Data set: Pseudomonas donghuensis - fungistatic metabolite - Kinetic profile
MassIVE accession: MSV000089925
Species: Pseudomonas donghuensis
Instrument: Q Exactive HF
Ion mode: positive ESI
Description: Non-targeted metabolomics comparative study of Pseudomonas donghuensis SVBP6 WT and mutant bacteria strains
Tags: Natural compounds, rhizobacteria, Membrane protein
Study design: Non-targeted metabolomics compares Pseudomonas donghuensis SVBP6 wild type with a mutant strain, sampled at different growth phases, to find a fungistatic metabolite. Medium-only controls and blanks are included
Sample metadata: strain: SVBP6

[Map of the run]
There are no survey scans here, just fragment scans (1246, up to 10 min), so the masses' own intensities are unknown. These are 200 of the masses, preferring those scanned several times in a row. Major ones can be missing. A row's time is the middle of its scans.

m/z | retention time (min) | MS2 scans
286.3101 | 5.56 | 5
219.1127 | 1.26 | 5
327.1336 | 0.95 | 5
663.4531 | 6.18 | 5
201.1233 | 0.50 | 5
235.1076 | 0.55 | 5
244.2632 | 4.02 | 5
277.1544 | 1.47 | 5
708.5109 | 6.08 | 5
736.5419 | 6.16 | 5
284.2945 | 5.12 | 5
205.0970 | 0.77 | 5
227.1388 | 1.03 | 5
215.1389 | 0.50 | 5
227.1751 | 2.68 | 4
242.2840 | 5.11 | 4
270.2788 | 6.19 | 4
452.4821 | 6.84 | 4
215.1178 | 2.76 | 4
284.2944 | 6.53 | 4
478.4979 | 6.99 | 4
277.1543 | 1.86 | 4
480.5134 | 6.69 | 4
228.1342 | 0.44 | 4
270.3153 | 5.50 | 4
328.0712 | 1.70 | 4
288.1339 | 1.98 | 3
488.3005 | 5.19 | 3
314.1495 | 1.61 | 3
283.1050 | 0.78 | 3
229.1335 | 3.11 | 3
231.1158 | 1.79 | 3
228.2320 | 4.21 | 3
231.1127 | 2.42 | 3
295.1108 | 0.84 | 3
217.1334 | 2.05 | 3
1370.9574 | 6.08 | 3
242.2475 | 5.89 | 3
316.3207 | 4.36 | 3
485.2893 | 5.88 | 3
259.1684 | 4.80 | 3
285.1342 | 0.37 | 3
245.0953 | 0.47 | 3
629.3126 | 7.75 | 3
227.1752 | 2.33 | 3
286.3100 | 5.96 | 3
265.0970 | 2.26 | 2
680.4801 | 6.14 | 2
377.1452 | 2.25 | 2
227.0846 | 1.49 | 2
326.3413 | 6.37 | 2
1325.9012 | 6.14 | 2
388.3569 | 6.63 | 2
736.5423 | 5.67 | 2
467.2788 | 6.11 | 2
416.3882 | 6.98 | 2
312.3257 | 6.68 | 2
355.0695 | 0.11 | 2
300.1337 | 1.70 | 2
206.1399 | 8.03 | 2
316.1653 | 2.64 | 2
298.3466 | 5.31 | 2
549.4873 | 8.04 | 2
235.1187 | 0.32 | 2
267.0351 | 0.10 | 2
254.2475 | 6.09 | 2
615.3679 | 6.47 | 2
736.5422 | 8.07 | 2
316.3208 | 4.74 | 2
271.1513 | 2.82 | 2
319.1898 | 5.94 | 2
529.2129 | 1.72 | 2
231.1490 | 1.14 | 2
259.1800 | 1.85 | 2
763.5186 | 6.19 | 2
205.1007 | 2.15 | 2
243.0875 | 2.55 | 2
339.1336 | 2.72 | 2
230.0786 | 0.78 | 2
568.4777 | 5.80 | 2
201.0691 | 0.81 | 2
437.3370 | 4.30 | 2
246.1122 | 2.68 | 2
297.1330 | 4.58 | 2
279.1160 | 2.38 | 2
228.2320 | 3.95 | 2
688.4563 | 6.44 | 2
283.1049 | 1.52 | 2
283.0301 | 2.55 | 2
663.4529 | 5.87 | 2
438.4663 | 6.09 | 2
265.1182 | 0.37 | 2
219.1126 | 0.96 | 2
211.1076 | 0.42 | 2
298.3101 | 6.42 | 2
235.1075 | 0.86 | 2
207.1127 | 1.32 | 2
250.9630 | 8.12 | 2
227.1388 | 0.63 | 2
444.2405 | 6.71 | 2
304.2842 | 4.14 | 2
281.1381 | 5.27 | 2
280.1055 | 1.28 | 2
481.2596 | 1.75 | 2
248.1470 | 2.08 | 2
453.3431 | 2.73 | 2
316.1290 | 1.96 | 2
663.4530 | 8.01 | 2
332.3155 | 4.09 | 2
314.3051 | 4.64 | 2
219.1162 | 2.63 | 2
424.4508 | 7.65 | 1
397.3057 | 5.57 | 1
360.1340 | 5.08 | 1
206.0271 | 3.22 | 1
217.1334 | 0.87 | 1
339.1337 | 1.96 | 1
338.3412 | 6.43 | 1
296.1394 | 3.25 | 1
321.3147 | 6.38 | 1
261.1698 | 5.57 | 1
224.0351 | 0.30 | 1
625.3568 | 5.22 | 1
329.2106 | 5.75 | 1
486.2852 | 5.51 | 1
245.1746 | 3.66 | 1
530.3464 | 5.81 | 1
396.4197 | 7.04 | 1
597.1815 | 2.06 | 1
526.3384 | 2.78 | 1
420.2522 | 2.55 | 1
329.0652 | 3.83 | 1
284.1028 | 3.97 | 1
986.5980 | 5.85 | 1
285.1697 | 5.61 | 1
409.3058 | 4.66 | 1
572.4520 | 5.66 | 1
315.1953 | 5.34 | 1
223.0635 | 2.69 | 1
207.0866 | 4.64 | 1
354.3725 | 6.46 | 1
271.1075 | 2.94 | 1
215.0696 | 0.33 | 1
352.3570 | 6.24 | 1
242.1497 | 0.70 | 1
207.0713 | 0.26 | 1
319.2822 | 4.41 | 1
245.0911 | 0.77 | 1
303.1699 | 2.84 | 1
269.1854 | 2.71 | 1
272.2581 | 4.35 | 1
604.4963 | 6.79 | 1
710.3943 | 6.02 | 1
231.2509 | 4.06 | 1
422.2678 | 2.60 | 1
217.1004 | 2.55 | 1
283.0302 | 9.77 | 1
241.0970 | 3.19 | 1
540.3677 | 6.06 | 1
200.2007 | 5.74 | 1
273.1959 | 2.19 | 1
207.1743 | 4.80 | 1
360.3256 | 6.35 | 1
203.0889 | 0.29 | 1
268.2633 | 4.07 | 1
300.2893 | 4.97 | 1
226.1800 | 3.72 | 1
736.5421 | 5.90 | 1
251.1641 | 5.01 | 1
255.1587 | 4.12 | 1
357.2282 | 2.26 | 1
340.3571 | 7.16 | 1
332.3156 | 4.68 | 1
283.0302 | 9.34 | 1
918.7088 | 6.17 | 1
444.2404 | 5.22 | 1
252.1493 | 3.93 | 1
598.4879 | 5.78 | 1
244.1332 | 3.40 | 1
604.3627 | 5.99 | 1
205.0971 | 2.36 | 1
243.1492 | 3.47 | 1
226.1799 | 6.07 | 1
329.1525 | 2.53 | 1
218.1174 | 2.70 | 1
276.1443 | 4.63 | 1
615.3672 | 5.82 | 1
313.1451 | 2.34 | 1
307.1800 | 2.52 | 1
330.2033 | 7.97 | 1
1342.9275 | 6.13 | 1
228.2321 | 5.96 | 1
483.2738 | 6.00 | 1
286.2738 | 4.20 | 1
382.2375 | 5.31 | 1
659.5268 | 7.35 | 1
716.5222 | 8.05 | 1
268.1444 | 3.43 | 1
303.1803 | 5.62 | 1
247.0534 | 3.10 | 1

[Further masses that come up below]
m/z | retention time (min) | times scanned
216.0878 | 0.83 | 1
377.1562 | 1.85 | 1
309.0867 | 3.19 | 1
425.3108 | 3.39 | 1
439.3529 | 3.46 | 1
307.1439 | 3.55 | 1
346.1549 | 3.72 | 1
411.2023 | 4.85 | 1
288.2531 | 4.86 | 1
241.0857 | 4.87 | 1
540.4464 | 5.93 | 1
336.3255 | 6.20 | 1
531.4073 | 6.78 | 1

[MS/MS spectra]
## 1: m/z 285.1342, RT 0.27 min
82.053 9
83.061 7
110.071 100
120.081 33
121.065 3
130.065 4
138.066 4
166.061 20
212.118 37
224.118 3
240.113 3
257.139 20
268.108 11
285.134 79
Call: Likely CYCLO(-HIS-PHE), O=C1NC(Cc2cnc[nH]2)C(=O)NC1Cc1ccccc1 or a close isomer (C15H16N4O2, [M+H]+). Estimated probability 0.71. Likely class: Carboxylic acids and derivatives.
Peak formulas, by exact mass: 285.134 C15H17N4O2+ precursor | 268.108 C15H14N3O2+ (NH3 lost) | 257.139 C14H17N4O+ (CO lost) | 212.118 C13H14N3+ (C2H3NO2 lost) | 166.061 C7H8N3O2+ | 138.066 C6H8N3O+ | 120.081 C8H10N+ | 110.071 C5H8N3+ | 83.061 C4H7N2+

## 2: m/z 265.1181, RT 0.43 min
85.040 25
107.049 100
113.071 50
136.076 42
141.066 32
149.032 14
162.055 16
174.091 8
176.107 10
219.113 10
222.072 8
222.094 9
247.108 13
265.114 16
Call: [M+H]+ of C13H16N2O4; a weak lead is CC(O)C1NC(=O)C(Cc2ccc(O)cc2)NC1=O or something close to it. Estimated probability 0.59. Likely class: Carboxylic acids and derivatives.
Peak formulas, by exact mass: 247.108 C13H15N2O3+ (H2O lost) | 219.113 C12H15N2O2+ (CH2O2 lost) | 176.107 C11H14NO+ (C2H3NO3 lost) | 174.091 C11H12NO+ (C2H5NO3 lost) | 162.055 C9H8NO2+ | 141.066 C6H9N2O2+ | 136.076 C8H10NO+ | 113.071 C5H9N2O+ | 107.049 C7H7O+ | 85.040 C3H5N2O+

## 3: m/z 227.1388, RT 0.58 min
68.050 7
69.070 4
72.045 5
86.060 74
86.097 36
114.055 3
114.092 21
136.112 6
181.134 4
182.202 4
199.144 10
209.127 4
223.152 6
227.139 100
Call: C11H18N2O3, [M+H]+: cyclo(L-Leu-L-4-Hyp) or an isomer (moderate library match). OC1CC2C(=O)NC(CC(C)C)C(=O)N2C1. Class: Carboxylic acids and derivatives.
Peak formulas, by exact mass: 227.139 C11H19N2O3+ precursor | 199.144 C10H19N2O2+ (CO lost) | 181.134 C10H17N2O+ (CH2O2 lost) | 136.112 C9H14N+ (C2H5NO3 lost) | 114.092 C6H12NO+ | 114.055 C5H8NO2+ | 86.097 C5H12N+ | 86.060 C4H8NO+ | 68.050 C4H6N+

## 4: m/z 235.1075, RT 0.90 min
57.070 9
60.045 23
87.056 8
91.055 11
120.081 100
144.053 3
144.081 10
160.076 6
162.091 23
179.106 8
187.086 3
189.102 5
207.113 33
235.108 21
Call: [M+H]+ of C12H14N2O3; a weak lead is CYCLO(-PHE-SER), O=C1NC(Cc2ccccc2)C(=O)NC1CO or something close to it. Estimated probability 0.61. Likely class: Carboxylic acids and derivatives.
Peak formulas, by exact mass: 235.108 C12H15N2O3+ precursor | 207.113 C11H15N2O2+ (CO lost) | 189.102 C11H13N2O+ (CH2O2 lost) | 179.106 C11H15O2+ (CN2O lost) | 162.091 C10H12NO+ (C2H3NO2 lost) | 160.076 C10H10NO+ (C2H5NO2 lost) | 144.081 C10H10N+ (C2H5NO3 lost) | 120.081 C8H10N+ | 91.055 C7H7+ | 87.056 C3H7N2O+ | 60.045 C2H6NO+ | 57.070 C4H9+

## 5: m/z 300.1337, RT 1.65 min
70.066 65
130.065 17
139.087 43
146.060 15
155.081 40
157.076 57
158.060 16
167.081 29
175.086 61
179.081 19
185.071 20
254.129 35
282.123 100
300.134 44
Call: [M+H]+ of C16H17N3O3; a weak lead is O=C1C2CC3(O)c4ccccc4NC3N2C(=O)C2CCCN12 or something close to it. Estimated probability 0.53. Likely class: Indoles and derivatives.
Peak formulas, by exact mass: 300.134 C16H18N3O3+ precursor | 282.123 C16H16N3O2+ (H2O lost) | 254.129 C15H16N3O+ (CH2O2 lost) | 185.071 C11H9N2O+ | 179.081 C9H11N2O2+ | 175.086 C10H11N2O+ | 167.081 C8H11N2O2+ | 158.060 C10H8NO+ | 157.076 C10H9N2+ | 155.081 C7H11N2O2+ | 146.060 C9H8NO+ | 139.087 C7H11N2O+ | 130.065 C9H8N+ | 70.066 C4H8N+

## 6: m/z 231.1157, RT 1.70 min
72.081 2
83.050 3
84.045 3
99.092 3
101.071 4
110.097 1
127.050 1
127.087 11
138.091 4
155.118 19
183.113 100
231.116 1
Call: Likely 3-(2-methylsulfanylethyl)-6-propan-2-ylpiperazine-2,5-dione, CSCCC1NC(=O)C(C(C)C)NC1=O or a close isomer (C10H18N2O2S, [M+H]+). Estimated probability 0.73. Likely class: Carboximidic acids and derivatives.
Peak formulas, by exact mass: 231.116 C10H19N2O2S+ precursor | 183.113 C9H15N2O2+ (CH4S lost) | 155.118 C8H15N2O+ (C2H4OS lost) | 127.087 C6H11N2O+ | 101.071 C4H9N2O+

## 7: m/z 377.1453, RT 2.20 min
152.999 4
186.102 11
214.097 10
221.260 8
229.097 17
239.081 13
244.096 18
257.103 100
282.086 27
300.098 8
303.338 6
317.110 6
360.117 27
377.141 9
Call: [M+H]+ of C17H20N4O6, probably Riboflavin, Cc1cc2nc3c(=O)[nH]c(=O)nc-3n(CC(O)C(O)C(O)CO)c2cc1C. Estimated probability 0.81. Likely class: Pteridines and derivatives.
Chance of each structure for C17H20N4O6 [M+H]+: Riboflavin, Cc1cc2nc3c(=O)[nH]c(=O)nc-3n(CC(O)C(O)C(O)CO)c2cc1C: 0.81 | something else: 0.19
Peak formulas, by exact mass: 300.098 C15H14N3O4+ (C2H7NO2 lost) | 282.086 C12H14N2O6+• | 244.096 C12H12N4O2+• | 239.081 C14H11N2O2+ | 229.097 C13H13N2O2+ | 214.097 C12H12N3O+ | 186.102 C11H12N3+

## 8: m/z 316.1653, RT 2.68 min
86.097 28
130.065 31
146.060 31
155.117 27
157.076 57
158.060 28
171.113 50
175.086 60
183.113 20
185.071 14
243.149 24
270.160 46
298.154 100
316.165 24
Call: [M+H]+ of C17H21N3O3; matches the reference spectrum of CC(C)CC1NC(=O)C2CC3(O)c4ccccc4NC3N2C1=O. Regioisomers cannot be ruled out by MS2. (Organoheterocyclic compounds > Indoles and derivatives).
Peak formulas, by exact mass: 316.165 C17H22N3O3+ precursor | 298.154 C17H20N3O2+ (H2O lost) | 270.160 C16H20N3O+ (CH2O2 lost) | 243.149 C15H19N2O+ (C2H3NO2 lost) | 185.071 C11H9N2O+ | 183.113 C9H15N2O2+ | 175.086 C10H11N2O+ | 171.113 C8H15N2O2+ | 158.060 C10H8NO+ | 157.076 C10H9N2+ | 155.117 C8H15N2O+ | 146.060 C9H8NO+ | 130.065 C9H8N+ | 86.097 C5H12N+

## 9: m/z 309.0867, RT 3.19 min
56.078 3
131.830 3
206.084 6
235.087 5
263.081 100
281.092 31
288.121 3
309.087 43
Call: [M+H]+ of C17H12N2O4, probably Flazin, O=C(O)c1cc2c([nH]c3ccccc32)c(-c2ccc(CO)o2)n1. Estimated probability 0.76.
Chance of each structure for C17H12N2O4 [M+H]+: Flazin, O=C(O)c1cc2c([nH]c3ccccc32)c(-c2ccc(CO)o2)n1: 0.76 | something else: 0.24
Peak formulas, by exact mass: 309.087 C17H13N2O4+ precursor | 281.092 C16H13N2O3+ (CO lost) | 263.081 C16H11N2O2+ (CH2O2 lost) | 235.087 C15H11N2O+ (C2H2O3 lost)

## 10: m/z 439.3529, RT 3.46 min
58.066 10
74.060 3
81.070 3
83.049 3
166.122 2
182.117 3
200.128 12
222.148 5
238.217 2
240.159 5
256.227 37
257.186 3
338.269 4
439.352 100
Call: Tentatively CC1(C)CC2(CC(C)(C)N1)OC1(CCCCCCCCCCC1)N(CC(O)CO)C2=O (C25H46N2O4, [M+H]+). Estimated probability 0.62. Likely class: Azaspirodecane derivatives.
Chance of each structure for C25H46N2O4 [M+H]+: CC1(C)CC2(CC(C)(C)N1)OC1(CCCCCCCCCCC1)N(CC(O)CO)C2=O: 0.62 | something else: 0.38
Peak formulas, by exact mass: 439.352 C25H47N2O4+ precursor | 338.269 C20H36NO3+ | 257.186 C13H25N2O3+ | 256.227 C15H30NO2+ | 240.159 C13H22NO3+ | 238.217 C15H28NO+ | 222.148 C13H20NO2+ | 200.128 C10H18NO3+ | 182.117 C10H16NO2+ | 166.122 C10H16NO+ | 83.049 C5H7O+ | 81.070 C6H9+ | 74.060 C3H8NO+ | 58.066 C3H8N+

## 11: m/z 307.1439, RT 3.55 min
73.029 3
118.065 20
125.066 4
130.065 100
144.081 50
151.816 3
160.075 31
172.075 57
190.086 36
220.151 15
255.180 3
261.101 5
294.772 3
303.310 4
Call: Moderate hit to Fusarindole B, OCC(O)C(c1c[nH]c2ccccc12)c1c[nH]c2ccccc12; C19H18N2O2 as [M+H]+. The formula is firmer than the structure. Belongs to Organoheterocyclic compounds > Indoles and derivatives.
Peak formulas, by exact mass: 190.086 C11H12NO2+ | 172.075 C11H10NO+ | 160.075 C10H10NO+ | 144.081 C10H10N+ | 130.065 C9H8N+ | 118.065 C8H8N+

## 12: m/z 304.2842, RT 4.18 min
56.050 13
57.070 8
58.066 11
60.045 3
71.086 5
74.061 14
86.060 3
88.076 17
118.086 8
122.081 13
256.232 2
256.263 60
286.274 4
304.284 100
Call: [M+H]+ of C17H37NO3; a weak lead is N,N-bis(2-hydroxyethyl)tridecan-1-amine oxide, CCCCCCCCCCCCC[N+]([O-])(CCO)CCO or something close to it. Estimated probability 0.56. Likely class: Organonitrogen compounds.
Peak formulas, by exact mass: 304.284 C17H38NO3+ precursor | 286.274 C17H36NO2+ (H2O lost) | 256.263 C16H34NO+ (CH4O2 lost) | 122.081 C4H12NO3+ | 118.086 C5H12NO2+ | 88.076 C4H10NO+ | 86.060 C4H8NO+ | 74.061 C3H8NO+ | 71.086 C5H11+ | 60.045 C2H6NO+ | 58.066 C3H8N+ | 57.070 C4H9+ | 56.050 C3H6N+

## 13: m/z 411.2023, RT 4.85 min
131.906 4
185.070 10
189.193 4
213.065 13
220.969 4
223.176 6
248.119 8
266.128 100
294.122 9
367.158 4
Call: Likely CC(C)C(NC(=O)C(NC(=O)c1cc2c(cn1)[nH]c1ccccc12)C(C)C)C(=O)O or a close isomer (C22H26N4O4, [M+H]+). Estimated probability 0.76. Likely class: Carboxylic acids and derivatives.
Peak formulas, by exact mass: 266.128 C16H16N3O+ | 248.119 C16H14N3+ | 213.065 C12H9N2O2+ | 185.070 C11H9N2O+

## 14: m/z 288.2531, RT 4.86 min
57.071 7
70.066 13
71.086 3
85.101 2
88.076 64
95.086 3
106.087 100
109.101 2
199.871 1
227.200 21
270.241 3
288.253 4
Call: Neutral formula C16H33NO3 ([M+H]+); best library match Lauryl diethanolamide, SMILES CCCCCCCCCCCC(=O)N(CCO)CCO. Chain isomers are possible. Compound class: Lipids and lipid-like molecules > Fatty Acyls.
Peak formulas, by exact mass: 288.253 C16H34NO3+ precursor | 227.200 C14H27O2+ (C2H7NO lost) | 109.101 C8H13+ | 106.087 C4H12NO2+ | 95.086 C7H11+ | 88.076 C4H10NO+ | 85.101 C6H13+ | 71.086 C5H11+ | 70.066 C4H8N+ | 57.071 C4H9+

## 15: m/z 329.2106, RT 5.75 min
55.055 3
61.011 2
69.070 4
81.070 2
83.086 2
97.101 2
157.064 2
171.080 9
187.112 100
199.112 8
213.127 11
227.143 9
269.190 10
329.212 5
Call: [M+H]+ of C21H28O3; a weak lead is methyl 7-oxodehydroabietate, COC(=O)C1(C)CCCC2(C)c3ccc(C(C)C)cc3C(=O)CC12 or something close to it. Estimated probability 0.50. Likely class: Prenol lipids.
Chance of each structure for C21H28O3 [M+H]+: methyl 7-oxodehydroabietate, COC(=O)C1(C)CCCC2(C)c3ccc(C(C)C)cc3C(=O)CC12: 0.36 | COC(=O)C1(C)CCCC2(C)c3cc(O)c(C(C)C)cc3C=CC12: 0.06 | C=C(C)c1cc(O)cc2c1CCC1C(C)(C(=O)OC)CCCC21C: 0.05 | something else: 0.53
Peak formulas, by exact mass: 329.212 C21H29O3+ precursor | 269.190 C19H25O+ (C2H4O2 lost) | 227.143 C16H19O+ | 213.127 C15H17O+ | 199.112 C14H15O+ | 187.112 C13H15O+ | 171.080 C12H11O+ | 69.070 C5H9+

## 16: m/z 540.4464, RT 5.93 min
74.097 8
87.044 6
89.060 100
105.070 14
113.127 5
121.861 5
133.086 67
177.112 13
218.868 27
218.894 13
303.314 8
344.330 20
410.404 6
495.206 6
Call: [M+NH4]+ of C28H58O8; a weak lead is CCCCCCCCCCCCCCOCCOCCOCCOCCOCCOCCOCCO or something close to it. Estimated probability 0.54. Likely class: Organooxygen compounds.
Peak formulas, by exact mass: 105.070 C8H9+ | 87.044 C4H7O2+

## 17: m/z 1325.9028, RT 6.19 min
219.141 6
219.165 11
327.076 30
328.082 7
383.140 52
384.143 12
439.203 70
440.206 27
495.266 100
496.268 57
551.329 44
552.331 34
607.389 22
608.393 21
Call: Tentatively Tris(2,4-di-tert-butylphenyl)phosphate, CC(C)(C)c1ccc(OP(=O)(Oc2ccc(C(C)(C)C)cc2C(C)(C)C)Oc2ccc(C(C)(C)C)cc2C(C)(C)C)c(C(C)(C)C)c1 (C42H63O4P, [2M+H]+). This ion alone may not settle the call. Estimated probability 0.58.
Peak formulas, by exact mass: 495.266 C30H40O4P+ | 439.203 C26H32O4P+ | 383.140 C22H24O4P+ | 327.076 C11H21O7P2+

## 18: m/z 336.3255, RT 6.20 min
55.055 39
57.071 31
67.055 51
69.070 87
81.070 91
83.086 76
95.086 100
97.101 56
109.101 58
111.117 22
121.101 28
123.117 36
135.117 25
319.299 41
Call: Tentatively the lipid FA 22:2 amide (C22H41NO, [M+H]+). Estimated probability 0.61.
Peak formulas, by exact mass: 319.299 C22H39O+ (NH3 lost) | 135.117 C10H15+ | 123.117 C9H15+ | 121.101 C9H13+ | 111.117 C8H15+ | 109.101 C8H13+ | 97.101 C7H13+ | 95.086 C7H11+ | 83.086 C6H11+ | 81.070 C6H9+ | 69.070 C5H9+ | 67.055 C5H7+ | 57.071 C4H9+ | 55.055 C4H7+

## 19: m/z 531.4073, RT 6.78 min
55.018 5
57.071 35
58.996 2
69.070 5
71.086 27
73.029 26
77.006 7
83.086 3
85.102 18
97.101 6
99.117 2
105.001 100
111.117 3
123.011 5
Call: Likely CCCCCCCCCCCCOC(=O)CCSCCC(=O)OCCCCCCC(O)CCCCC or a close isomer (C30H58O5S, [M+H]+). Estimated probability 0.87. Likely class: Carboxylic acids and derivatives.
Peak formulas, by exact mass: 123.011 C3H7O3S+ | 105.001 C3H5O2S+ | 97.101 C7H13+ | 85.102 C6H13+ | 77.006 C2H5OS+ | 73.029 C3H5O2+ | 71.086 C5H11+ | 69.070 C5H9+ | 57.071 C4H9+ | 55.018 C3H3O+

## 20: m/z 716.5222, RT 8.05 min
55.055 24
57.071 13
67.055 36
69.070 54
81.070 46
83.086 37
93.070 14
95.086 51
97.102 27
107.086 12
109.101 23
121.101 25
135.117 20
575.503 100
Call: phosphatidylethanolamine; PE 34:2; C39H74NO8P; [M+H]+. Only the total of carbons and double bonds is known.
Peak formulas, by exact mass: 575.503 C37H67O4+ | 135.117 C10H15+ | 121.101 C9H13+ | 109.101 C8H13+ | 107.086 C8H11+ | 97.102 C7H13+ | 95.086 C7H11+ | 93.070 C7H9+ | 83.086 C6H11+ | 81.070 C6H9+ | 69.070 C5H9+ | 67.055 C5H7+ | 57.071 C4H9+ | 55.055 C4H7+

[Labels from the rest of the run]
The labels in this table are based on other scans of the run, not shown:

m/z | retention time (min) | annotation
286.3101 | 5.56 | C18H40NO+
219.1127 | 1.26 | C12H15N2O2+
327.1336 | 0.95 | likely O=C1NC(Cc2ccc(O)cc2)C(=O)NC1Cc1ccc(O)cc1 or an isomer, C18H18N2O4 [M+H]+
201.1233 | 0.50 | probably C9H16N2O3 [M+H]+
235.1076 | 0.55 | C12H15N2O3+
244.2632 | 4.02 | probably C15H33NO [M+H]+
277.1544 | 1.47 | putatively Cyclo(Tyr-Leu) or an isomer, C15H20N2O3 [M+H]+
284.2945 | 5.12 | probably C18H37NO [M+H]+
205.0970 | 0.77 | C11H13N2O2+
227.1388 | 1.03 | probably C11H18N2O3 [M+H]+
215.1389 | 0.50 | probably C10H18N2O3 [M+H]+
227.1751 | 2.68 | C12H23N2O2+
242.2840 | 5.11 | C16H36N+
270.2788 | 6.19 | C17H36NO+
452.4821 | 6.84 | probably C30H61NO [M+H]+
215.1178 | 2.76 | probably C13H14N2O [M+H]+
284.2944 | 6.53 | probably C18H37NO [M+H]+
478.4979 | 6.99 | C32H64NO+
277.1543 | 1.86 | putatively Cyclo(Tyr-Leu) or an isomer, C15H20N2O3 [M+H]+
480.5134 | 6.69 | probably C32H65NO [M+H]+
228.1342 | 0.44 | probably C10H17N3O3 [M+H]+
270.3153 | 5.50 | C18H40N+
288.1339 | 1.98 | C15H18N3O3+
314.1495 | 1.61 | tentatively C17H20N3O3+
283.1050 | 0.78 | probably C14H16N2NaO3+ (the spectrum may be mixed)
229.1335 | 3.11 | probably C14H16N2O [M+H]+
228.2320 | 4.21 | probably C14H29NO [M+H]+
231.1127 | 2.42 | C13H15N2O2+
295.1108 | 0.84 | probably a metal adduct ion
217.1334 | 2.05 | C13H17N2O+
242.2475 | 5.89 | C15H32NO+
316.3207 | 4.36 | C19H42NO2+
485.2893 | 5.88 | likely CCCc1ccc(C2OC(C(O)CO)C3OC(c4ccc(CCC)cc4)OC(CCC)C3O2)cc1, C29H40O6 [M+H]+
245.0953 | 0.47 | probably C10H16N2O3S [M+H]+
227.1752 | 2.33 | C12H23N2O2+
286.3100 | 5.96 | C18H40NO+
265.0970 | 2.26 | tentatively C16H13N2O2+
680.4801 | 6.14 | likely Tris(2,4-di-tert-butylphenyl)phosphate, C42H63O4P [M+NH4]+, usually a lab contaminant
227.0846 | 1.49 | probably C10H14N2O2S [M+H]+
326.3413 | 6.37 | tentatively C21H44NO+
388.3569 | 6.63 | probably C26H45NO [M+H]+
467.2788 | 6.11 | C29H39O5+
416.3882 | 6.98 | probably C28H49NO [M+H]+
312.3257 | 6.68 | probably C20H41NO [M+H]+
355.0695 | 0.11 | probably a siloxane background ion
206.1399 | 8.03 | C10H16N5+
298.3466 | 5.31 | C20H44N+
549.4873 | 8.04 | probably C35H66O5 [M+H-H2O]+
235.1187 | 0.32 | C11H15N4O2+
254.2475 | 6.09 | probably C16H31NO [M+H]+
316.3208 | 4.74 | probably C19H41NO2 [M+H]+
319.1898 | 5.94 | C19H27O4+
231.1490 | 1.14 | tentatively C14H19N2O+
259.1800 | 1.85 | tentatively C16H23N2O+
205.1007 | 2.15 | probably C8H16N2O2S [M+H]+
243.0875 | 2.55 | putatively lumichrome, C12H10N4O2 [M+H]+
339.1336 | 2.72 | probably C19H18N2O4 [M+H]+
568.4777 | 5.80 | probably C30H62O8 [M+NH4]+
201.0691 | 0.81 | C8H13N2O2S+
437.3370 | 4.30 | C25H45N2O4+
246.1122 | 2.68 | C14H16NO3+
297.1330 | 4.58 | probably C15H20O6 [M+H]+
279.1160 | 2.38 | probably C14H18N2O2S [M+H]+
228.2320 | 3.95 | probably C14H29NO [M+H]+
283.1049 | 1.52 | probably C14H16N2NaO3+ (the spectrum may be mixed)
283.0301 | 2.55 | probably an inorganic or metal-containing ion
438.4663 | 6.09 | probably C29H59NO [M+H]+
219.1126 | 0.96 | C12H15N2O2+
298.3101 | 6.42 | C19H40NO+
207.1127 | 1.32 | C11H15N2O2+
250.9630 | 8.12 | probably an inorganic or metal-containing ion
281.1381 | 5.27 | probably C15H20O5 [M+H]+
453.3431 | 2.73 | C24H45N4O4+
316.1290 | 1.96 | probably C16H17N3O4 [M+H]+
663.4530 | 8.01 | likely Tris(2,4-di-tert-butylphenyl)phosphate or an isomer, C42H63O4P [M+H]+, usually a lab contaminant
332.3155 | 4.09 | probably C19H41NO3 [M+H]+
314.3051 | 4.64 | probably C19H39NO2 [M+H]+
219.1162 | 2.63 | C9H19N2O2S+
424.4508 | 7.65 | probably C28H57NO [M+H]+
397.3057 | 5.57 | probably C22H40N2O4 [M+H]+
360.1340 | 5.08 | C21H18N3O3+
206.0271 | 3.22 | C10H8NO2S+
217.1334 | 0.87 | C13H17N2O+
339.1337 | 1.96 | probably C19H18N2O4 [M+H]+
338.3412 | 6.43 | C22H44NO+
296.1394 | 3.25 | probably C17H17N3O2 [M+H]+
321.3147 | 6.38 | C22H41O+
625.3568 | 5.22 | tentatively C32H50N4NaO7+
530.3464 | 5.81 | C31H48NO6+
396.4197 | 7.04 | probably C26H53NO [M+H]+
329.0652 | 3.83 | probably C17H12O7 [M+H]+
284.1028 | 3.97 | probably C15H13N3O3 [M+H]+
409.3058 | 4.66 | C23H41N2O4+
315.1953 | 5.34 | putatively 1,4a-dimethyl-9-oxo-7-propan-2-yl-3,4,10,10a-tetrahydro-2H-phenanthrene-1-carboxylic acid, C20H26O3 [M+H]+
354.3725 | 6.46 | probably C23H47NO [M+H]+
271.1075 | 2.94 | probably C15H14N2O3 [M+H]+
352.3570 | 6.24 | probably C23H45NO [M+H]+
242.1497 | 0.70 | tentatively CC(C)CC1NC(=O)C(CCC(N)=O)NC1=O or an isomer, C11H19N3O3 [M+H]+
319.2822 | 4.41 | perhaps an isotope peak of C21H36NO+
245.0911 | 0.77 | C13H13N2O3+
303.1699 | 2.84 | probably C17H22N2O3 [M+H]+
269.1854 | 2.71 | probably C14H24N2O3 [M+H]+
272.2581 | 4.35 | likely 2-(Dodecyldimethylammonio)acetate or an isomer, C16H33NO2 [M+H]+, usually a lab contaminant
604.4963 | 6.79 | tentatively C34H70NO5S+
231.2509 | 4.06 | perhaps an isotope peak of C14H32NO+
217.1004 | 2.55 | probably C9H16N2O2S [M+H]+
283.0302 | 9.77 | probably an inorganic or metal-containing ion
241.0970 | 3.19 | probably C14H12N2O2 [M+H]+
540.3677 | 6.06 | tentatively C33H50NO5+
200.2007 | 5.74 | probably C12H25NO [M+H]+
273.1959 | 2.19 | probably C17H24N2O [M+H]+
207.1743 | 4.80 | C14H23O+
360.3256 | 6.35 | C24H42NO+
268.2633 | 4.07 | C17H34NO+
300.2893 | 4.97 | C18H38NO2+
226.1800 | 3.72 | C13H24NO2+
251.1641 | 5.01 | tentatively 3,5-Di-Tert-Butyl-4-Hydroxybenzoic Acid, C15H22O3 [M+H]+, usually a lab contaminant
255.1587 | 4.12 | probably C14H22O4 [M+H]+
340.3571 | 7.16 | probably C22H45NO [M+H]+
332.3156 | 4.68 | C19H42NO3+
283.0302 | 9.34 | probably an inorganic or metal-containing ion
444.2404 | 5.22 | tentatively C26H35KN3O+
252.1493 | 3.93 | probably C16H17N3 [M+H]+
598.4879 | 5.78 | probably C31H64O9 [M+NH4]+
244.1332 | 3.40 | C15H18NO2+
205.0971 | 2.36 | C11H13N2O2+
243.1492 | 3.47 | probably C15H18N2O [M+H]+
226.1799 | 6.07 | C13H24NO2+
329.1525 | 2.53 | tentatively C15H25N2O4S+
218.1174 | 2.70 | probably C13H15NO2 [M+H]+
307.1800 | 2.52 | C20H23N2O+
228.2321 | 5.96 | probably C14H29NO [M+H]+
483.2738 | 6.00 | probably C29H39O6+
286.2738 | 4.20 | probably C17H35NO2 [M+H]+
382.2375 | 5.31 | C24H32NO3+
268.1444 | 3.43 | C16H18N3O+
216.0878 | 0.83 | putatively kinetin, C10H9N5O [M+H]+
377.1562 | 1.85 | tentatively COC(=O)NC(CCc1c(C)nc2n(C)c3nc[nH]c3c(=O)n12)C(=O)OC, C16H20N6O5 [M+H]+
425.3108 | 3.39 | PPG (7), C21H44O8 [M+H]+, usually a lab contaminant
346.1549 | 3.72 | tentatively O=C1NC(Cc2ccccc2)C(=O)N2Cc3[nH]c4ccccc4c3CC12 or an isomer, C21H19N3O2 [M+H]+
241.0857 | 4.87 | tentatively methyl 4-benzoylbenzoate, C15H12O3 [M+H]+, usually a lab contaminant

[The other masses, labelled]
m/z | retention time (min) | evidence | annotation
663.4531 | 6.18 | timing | probably [M+H]+ of the molecule that gives 680.4801 (likely Tris(2,4-di-tert-butylphenyl)phosphate), usually a lab contaminant
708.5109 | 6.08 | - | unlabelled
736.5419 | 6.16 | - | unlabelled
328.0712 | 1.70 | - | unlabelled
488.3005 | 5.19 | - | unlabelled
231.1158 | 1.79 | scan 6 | likely 3-(2-methylsulfanylethyl)-6-propan-2-ylpiperazine-2,5-dione or an isomer, C10H18N2O2S [M+H]+
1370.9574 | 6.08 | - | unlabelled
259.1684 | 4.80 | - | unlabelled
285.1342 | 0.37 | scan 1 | likely CYCLO(-HIS-PHE) or an isomer, C15H16N4O2 [M+H]+
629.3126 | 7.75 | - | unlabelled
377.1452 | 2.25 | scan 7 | likely Riboflavin, C17H20N4O6 [M+H]+
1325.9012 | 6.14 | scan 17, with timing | probably [2M+H]+ of the molecule that gives 680.4801 (likely Tris(2,4-di-tert-butylphenyl)phosphate), usually a lab contaminant
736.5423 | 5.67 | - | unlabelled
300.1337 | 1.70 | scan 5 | tentatively O=C1C2CC3(O)c4ccccc4NC3N2C(=O)C2CCCN12 or an isomer, C16H17N3O3 [M+H]+
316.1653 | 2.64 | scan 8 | putatively CC(C)CC1NC(=O)C2CC3(O)c4ccccc4NC3N2C1=O or an isomer, C17H21N3O3 [M+H]+
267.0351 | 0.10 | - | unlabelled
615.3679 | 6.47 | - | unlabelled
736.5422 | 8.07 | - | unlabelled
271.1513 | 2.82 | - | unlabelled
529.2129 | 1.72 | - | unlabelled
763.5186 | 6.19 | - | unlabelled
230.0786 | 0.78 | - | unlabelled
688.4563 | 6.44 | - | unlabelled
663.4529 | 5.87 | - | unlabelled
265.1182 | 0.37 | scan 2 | tentatively CC(O)C1NC(=O)C(Cc2ccc(O)cc2)NC1=O or an isomer, C13H16N2O4 [M+H]+
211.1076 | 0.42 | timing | probably [M+H-NH3]+ of the molecule that gives 228.1342 (C10H17N3O3)
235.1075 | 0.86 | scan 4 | tentatively CYCLO(-PHE-SER) or an isomer, C12H14N2O3 [M+H]+
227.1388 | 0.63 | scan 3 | tentatively cyclo(L-Leu-L-4-Hyp) or an isomer, C11H18N2O3 [M+H]+
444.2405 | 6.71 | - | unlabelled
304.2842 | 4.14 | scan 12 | tentatively N,N-bis(2-hydroxyethyl)tridecan-1-amine oxide or an isomer, C17H37NO3 [M+H]+, usually a lab contaminant
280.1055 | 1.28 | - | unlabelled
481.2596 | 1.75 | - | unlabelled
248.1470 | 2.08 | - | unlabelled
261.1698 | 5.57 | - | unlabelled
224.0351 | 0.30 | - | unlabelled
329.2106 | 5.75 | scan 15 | tentatively methyl 7-oxodehydroabietate or an isomer, C21H28O3 [M+H]+
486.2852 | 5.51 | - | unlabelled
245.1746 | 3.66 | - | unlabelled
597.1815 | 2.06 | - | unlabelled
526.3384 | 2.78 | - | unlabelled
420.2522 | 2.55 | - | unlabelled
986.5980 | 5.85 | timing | probably [2M+NH4]+ of the molecule that gives 485.2893 (C29H40O6)
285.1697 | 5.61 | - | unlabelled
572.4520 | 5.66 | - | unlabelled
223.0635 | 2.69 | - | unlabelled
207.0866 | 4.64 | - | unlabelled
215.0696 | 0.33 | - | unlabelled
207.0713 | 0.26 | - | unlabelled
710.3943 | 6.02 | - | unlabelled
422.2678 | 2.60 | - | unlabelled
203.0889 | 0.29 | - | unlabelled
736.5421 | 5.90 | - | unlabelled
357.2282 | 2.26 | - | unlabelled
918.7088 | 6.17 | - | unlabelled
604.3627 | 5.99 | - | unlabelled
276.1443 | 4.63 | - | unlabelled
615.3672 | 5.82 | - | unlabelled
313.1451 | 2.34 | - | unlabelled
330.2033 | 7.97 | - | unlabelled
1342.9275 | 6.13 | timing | probably [2M+NH4]+ of the molecule that gives 680.4801 (likely Tris(2,4-di-tert-butylphenyl)phosphate), usually a lab contaminant
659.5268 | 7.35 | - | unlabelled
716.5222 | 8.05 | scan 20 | PE 34:2, C39H74NO8P [M+H]+
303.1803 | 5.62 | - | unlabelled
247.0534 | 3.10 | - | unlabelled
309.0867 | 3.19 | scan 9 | likely Flazin, C17H12N2O4 [M+H]+
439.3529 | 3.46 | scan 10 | tentatively CC1(C)CC2(CC(C)(C)N1)OC1(CCCCCCCCCCC1)N(CC(O)CO)C2=O, C25H46N2O4 [M+H]+, usually a lab contaminant
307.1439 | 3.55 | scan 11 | tentatively Fusarindole B or an isomer, C19H18N2O2 [M+H]+
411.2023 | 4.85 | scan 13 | likely CC(C)C(NC(=O)C(NC(=O)c1cc2c(cn1)[nH]c1ccccc12)C(C)C)C(=O)O or an isomer, C22H26N4O4 [M+H]+
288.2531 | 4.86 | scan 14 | putatively Lauryl diethanolamide or an isomer, C16H33NO3 [M+H]+, usually a lab contaminant
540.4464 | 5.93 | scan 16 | tentatively CCCCCCCCCCCCCCOCCOCCOCCOCCOCCOCCOCCO or an isomer, C28H58O8 [M+NH4]+, usually a lab contaminant
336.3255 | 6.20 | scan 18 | tentatively FA 22:2 amide, C22H41NO [M+H]+, usually a lab contaminant
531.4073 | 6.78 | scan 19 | likely CCCCCCCCCCCCOC(=O)CCSCCC(=O)OCCCCCCC(O)CCCCC or an isomer, C30H58O5S [M+H]+, usually a lab contaminant

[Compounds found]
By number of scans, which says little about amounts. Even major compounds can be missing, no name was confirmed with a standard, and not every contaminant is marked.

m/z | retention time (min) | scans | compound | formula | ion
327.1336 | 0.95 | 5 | likely O=C1NC(Cc2ccc(O)cc2)C(=O)NC1Cc1ccc(O)cc1 or an isomer | C18H18N2O4 | [M+H]+
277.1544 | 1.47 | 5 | putatively Cyclo(Tyr-Leu) or an isomer | C15H20N2O3 | [M+H]+
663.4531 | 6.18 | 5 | likely Tris(2,4-di-tert-butylphenyl)phosphate, usually a lab contaminant | C42H63O4P | probably [M+H]+
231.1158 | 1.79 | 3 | likely 3-(2-methylsulfanylethyl)-6-propan-2-ylpiperazine-2,5-dione or an isomer | C10H18N2O2S | [M+H]+
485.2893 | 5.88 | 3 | likely CCCc1ccc(C2OC(C(O)CO)C3OC(c4ccc(CCC)cc4)OC(CCC)C3O2)cc1 | C29H40O6 | [M+H]+
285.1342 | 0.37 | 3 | likely CYCLO(-HIS-PHE) or an isomer | C15H16N4O2 | [M+H]+
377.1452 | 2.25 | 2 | likely Riboflavin | C17H20N4O6 | [M+H]+
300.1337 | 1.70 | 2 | tentatively O=C1C2CC3(O)c4ccccc4NC3N2C(=O)C2CCCN12 or an isomer | C16H17N3O3 | [M+H]+
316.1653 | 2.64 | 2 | putatively CC(C)CC1NC(=O)C2CC3(O)c4ccccc4NC3N2C1=O or an isomer | C17H21N3O3 | [M+H]+
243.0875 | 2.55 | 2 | putatively lumichrome | C12H10N4O2 | [M+H]+
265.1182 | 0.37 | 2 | tentatively CC(O)C1NC(=O)C(Cc2ccc(O)cc2)NC1=O or an isomer | C13H16N2O4 | [M+H]+
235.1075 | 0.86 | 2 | tentatively CYCLO(-PHE-SER) or an isomer | C12H14N2O3 | [M+H]+
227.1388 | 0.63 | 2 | tentatively cyclo(L-Leu-L-4-Hyp) or an isomer | C11H18N2O3 | [M+H]+
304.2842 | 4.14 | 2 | tentatively N,N-bis(2-hydroxyethyl)tridecan-1-amine oxide or an isomer, usually a lab contaminant | C17H37NO3 | [M+H]+
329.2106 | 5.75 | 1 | tentatively methyl 7-oxodehydroabietate or an isomer | C21H28O3 | [M+H]+
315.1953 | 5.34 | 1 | putatively 1,4a-dimethyl-9-oxo-7-propan-2-yl-3,4,10,10a-tetrahydro-2H-phenanthrene-1-carboxylic acid | C20H26O3 | [M+H]+
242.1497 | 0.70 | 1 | tentatively CC(C)CC1NC(=O)C(CCC(N)=O)NC1=O or an isomer | C11H19N3O3 | [M+H]+
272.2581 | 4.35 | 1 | likely 2-(Dodecyldimethylammonio)acetate or an isomer, usually a lab contaminant | C16H33NO2 | [M+H]+
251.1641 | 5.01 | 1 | tentatively 3,5-Di-Tert-Butyl-4-Hydroxybenzoic Acid, usually a lab contaminant | C15H22O3 | [M+H]+
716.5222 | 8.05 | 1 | PE 34:2 | C39H74NO8P | [M+H]+
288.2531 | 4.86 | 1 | putatively Lauryl diethanolamide or an isomer, usually a lab contaminant | C16H33NO3 | [M+H]+
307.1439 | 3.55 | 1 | tentatively Fusarindole B or an isomer | C19H18N2O2 | [M+H]+
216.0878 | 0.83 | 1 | putatively kinetin | C10H9N5O | [M+H]+
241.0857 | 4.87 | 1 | tentatively methyl 4-benzoylbenzoate, usually a lab contaminant | C15H12O3 | [M+H]+
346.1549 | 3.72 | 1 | tentatively O=C1NC(Cc2ccccc2)C(=O)N2Cc3[nH]c4ccccc4c3CC12 or an isomer | C21H19N3O2 | [M+H]+
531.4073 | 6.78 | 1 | likely CCCCCCCCCCCCOC(=O)CCSCCC(=O)OCCCCCCC(O)CCCCC or an isomer, usually a lab contaminant | C30H58O5S | [M+H]+
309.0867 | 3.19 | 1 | likely Flazin | C17H12N2O4 | [M+H]+
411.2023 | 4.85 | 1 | likely CC(C)C(NC(=O)C(NC(=O)c1cc2c(cn1)[nH]c1ccccc12)C(C)C)C(=O)O or an isomer | C22H26N4O4 | [M+H]+
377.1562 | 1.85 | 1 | tentatively COC(=O)NC(CCc1c(C)nc2n(C)c3nc[nH]c3c(=O)n12)C(=O)OC | C16H20N6O5 | [M+H]+
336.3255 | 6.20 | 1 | tentatively FA 22:2 amide, usually a lab contaminant | C22H41NO | [M+H]+
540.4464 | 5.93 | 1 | tentatively CCCCCCCCCCCCCCOCCOCCOCCOCCOCCOCCOCCO or an isomer, usually a lab contaminant | C28H58O8 | [M+NH4]+
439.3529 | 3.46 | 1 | tentatively CC1(C)CC2(CC(C)(C)N1)OC1(CCCCCCCCCCC1)N(CC(O)CO)C2=O, usually a lab contaminant | C25H46N2O4 | [M+H]+
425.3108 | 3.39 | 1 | PPG (7), usually a lab contaminant | C21H44O8 | [M+H]+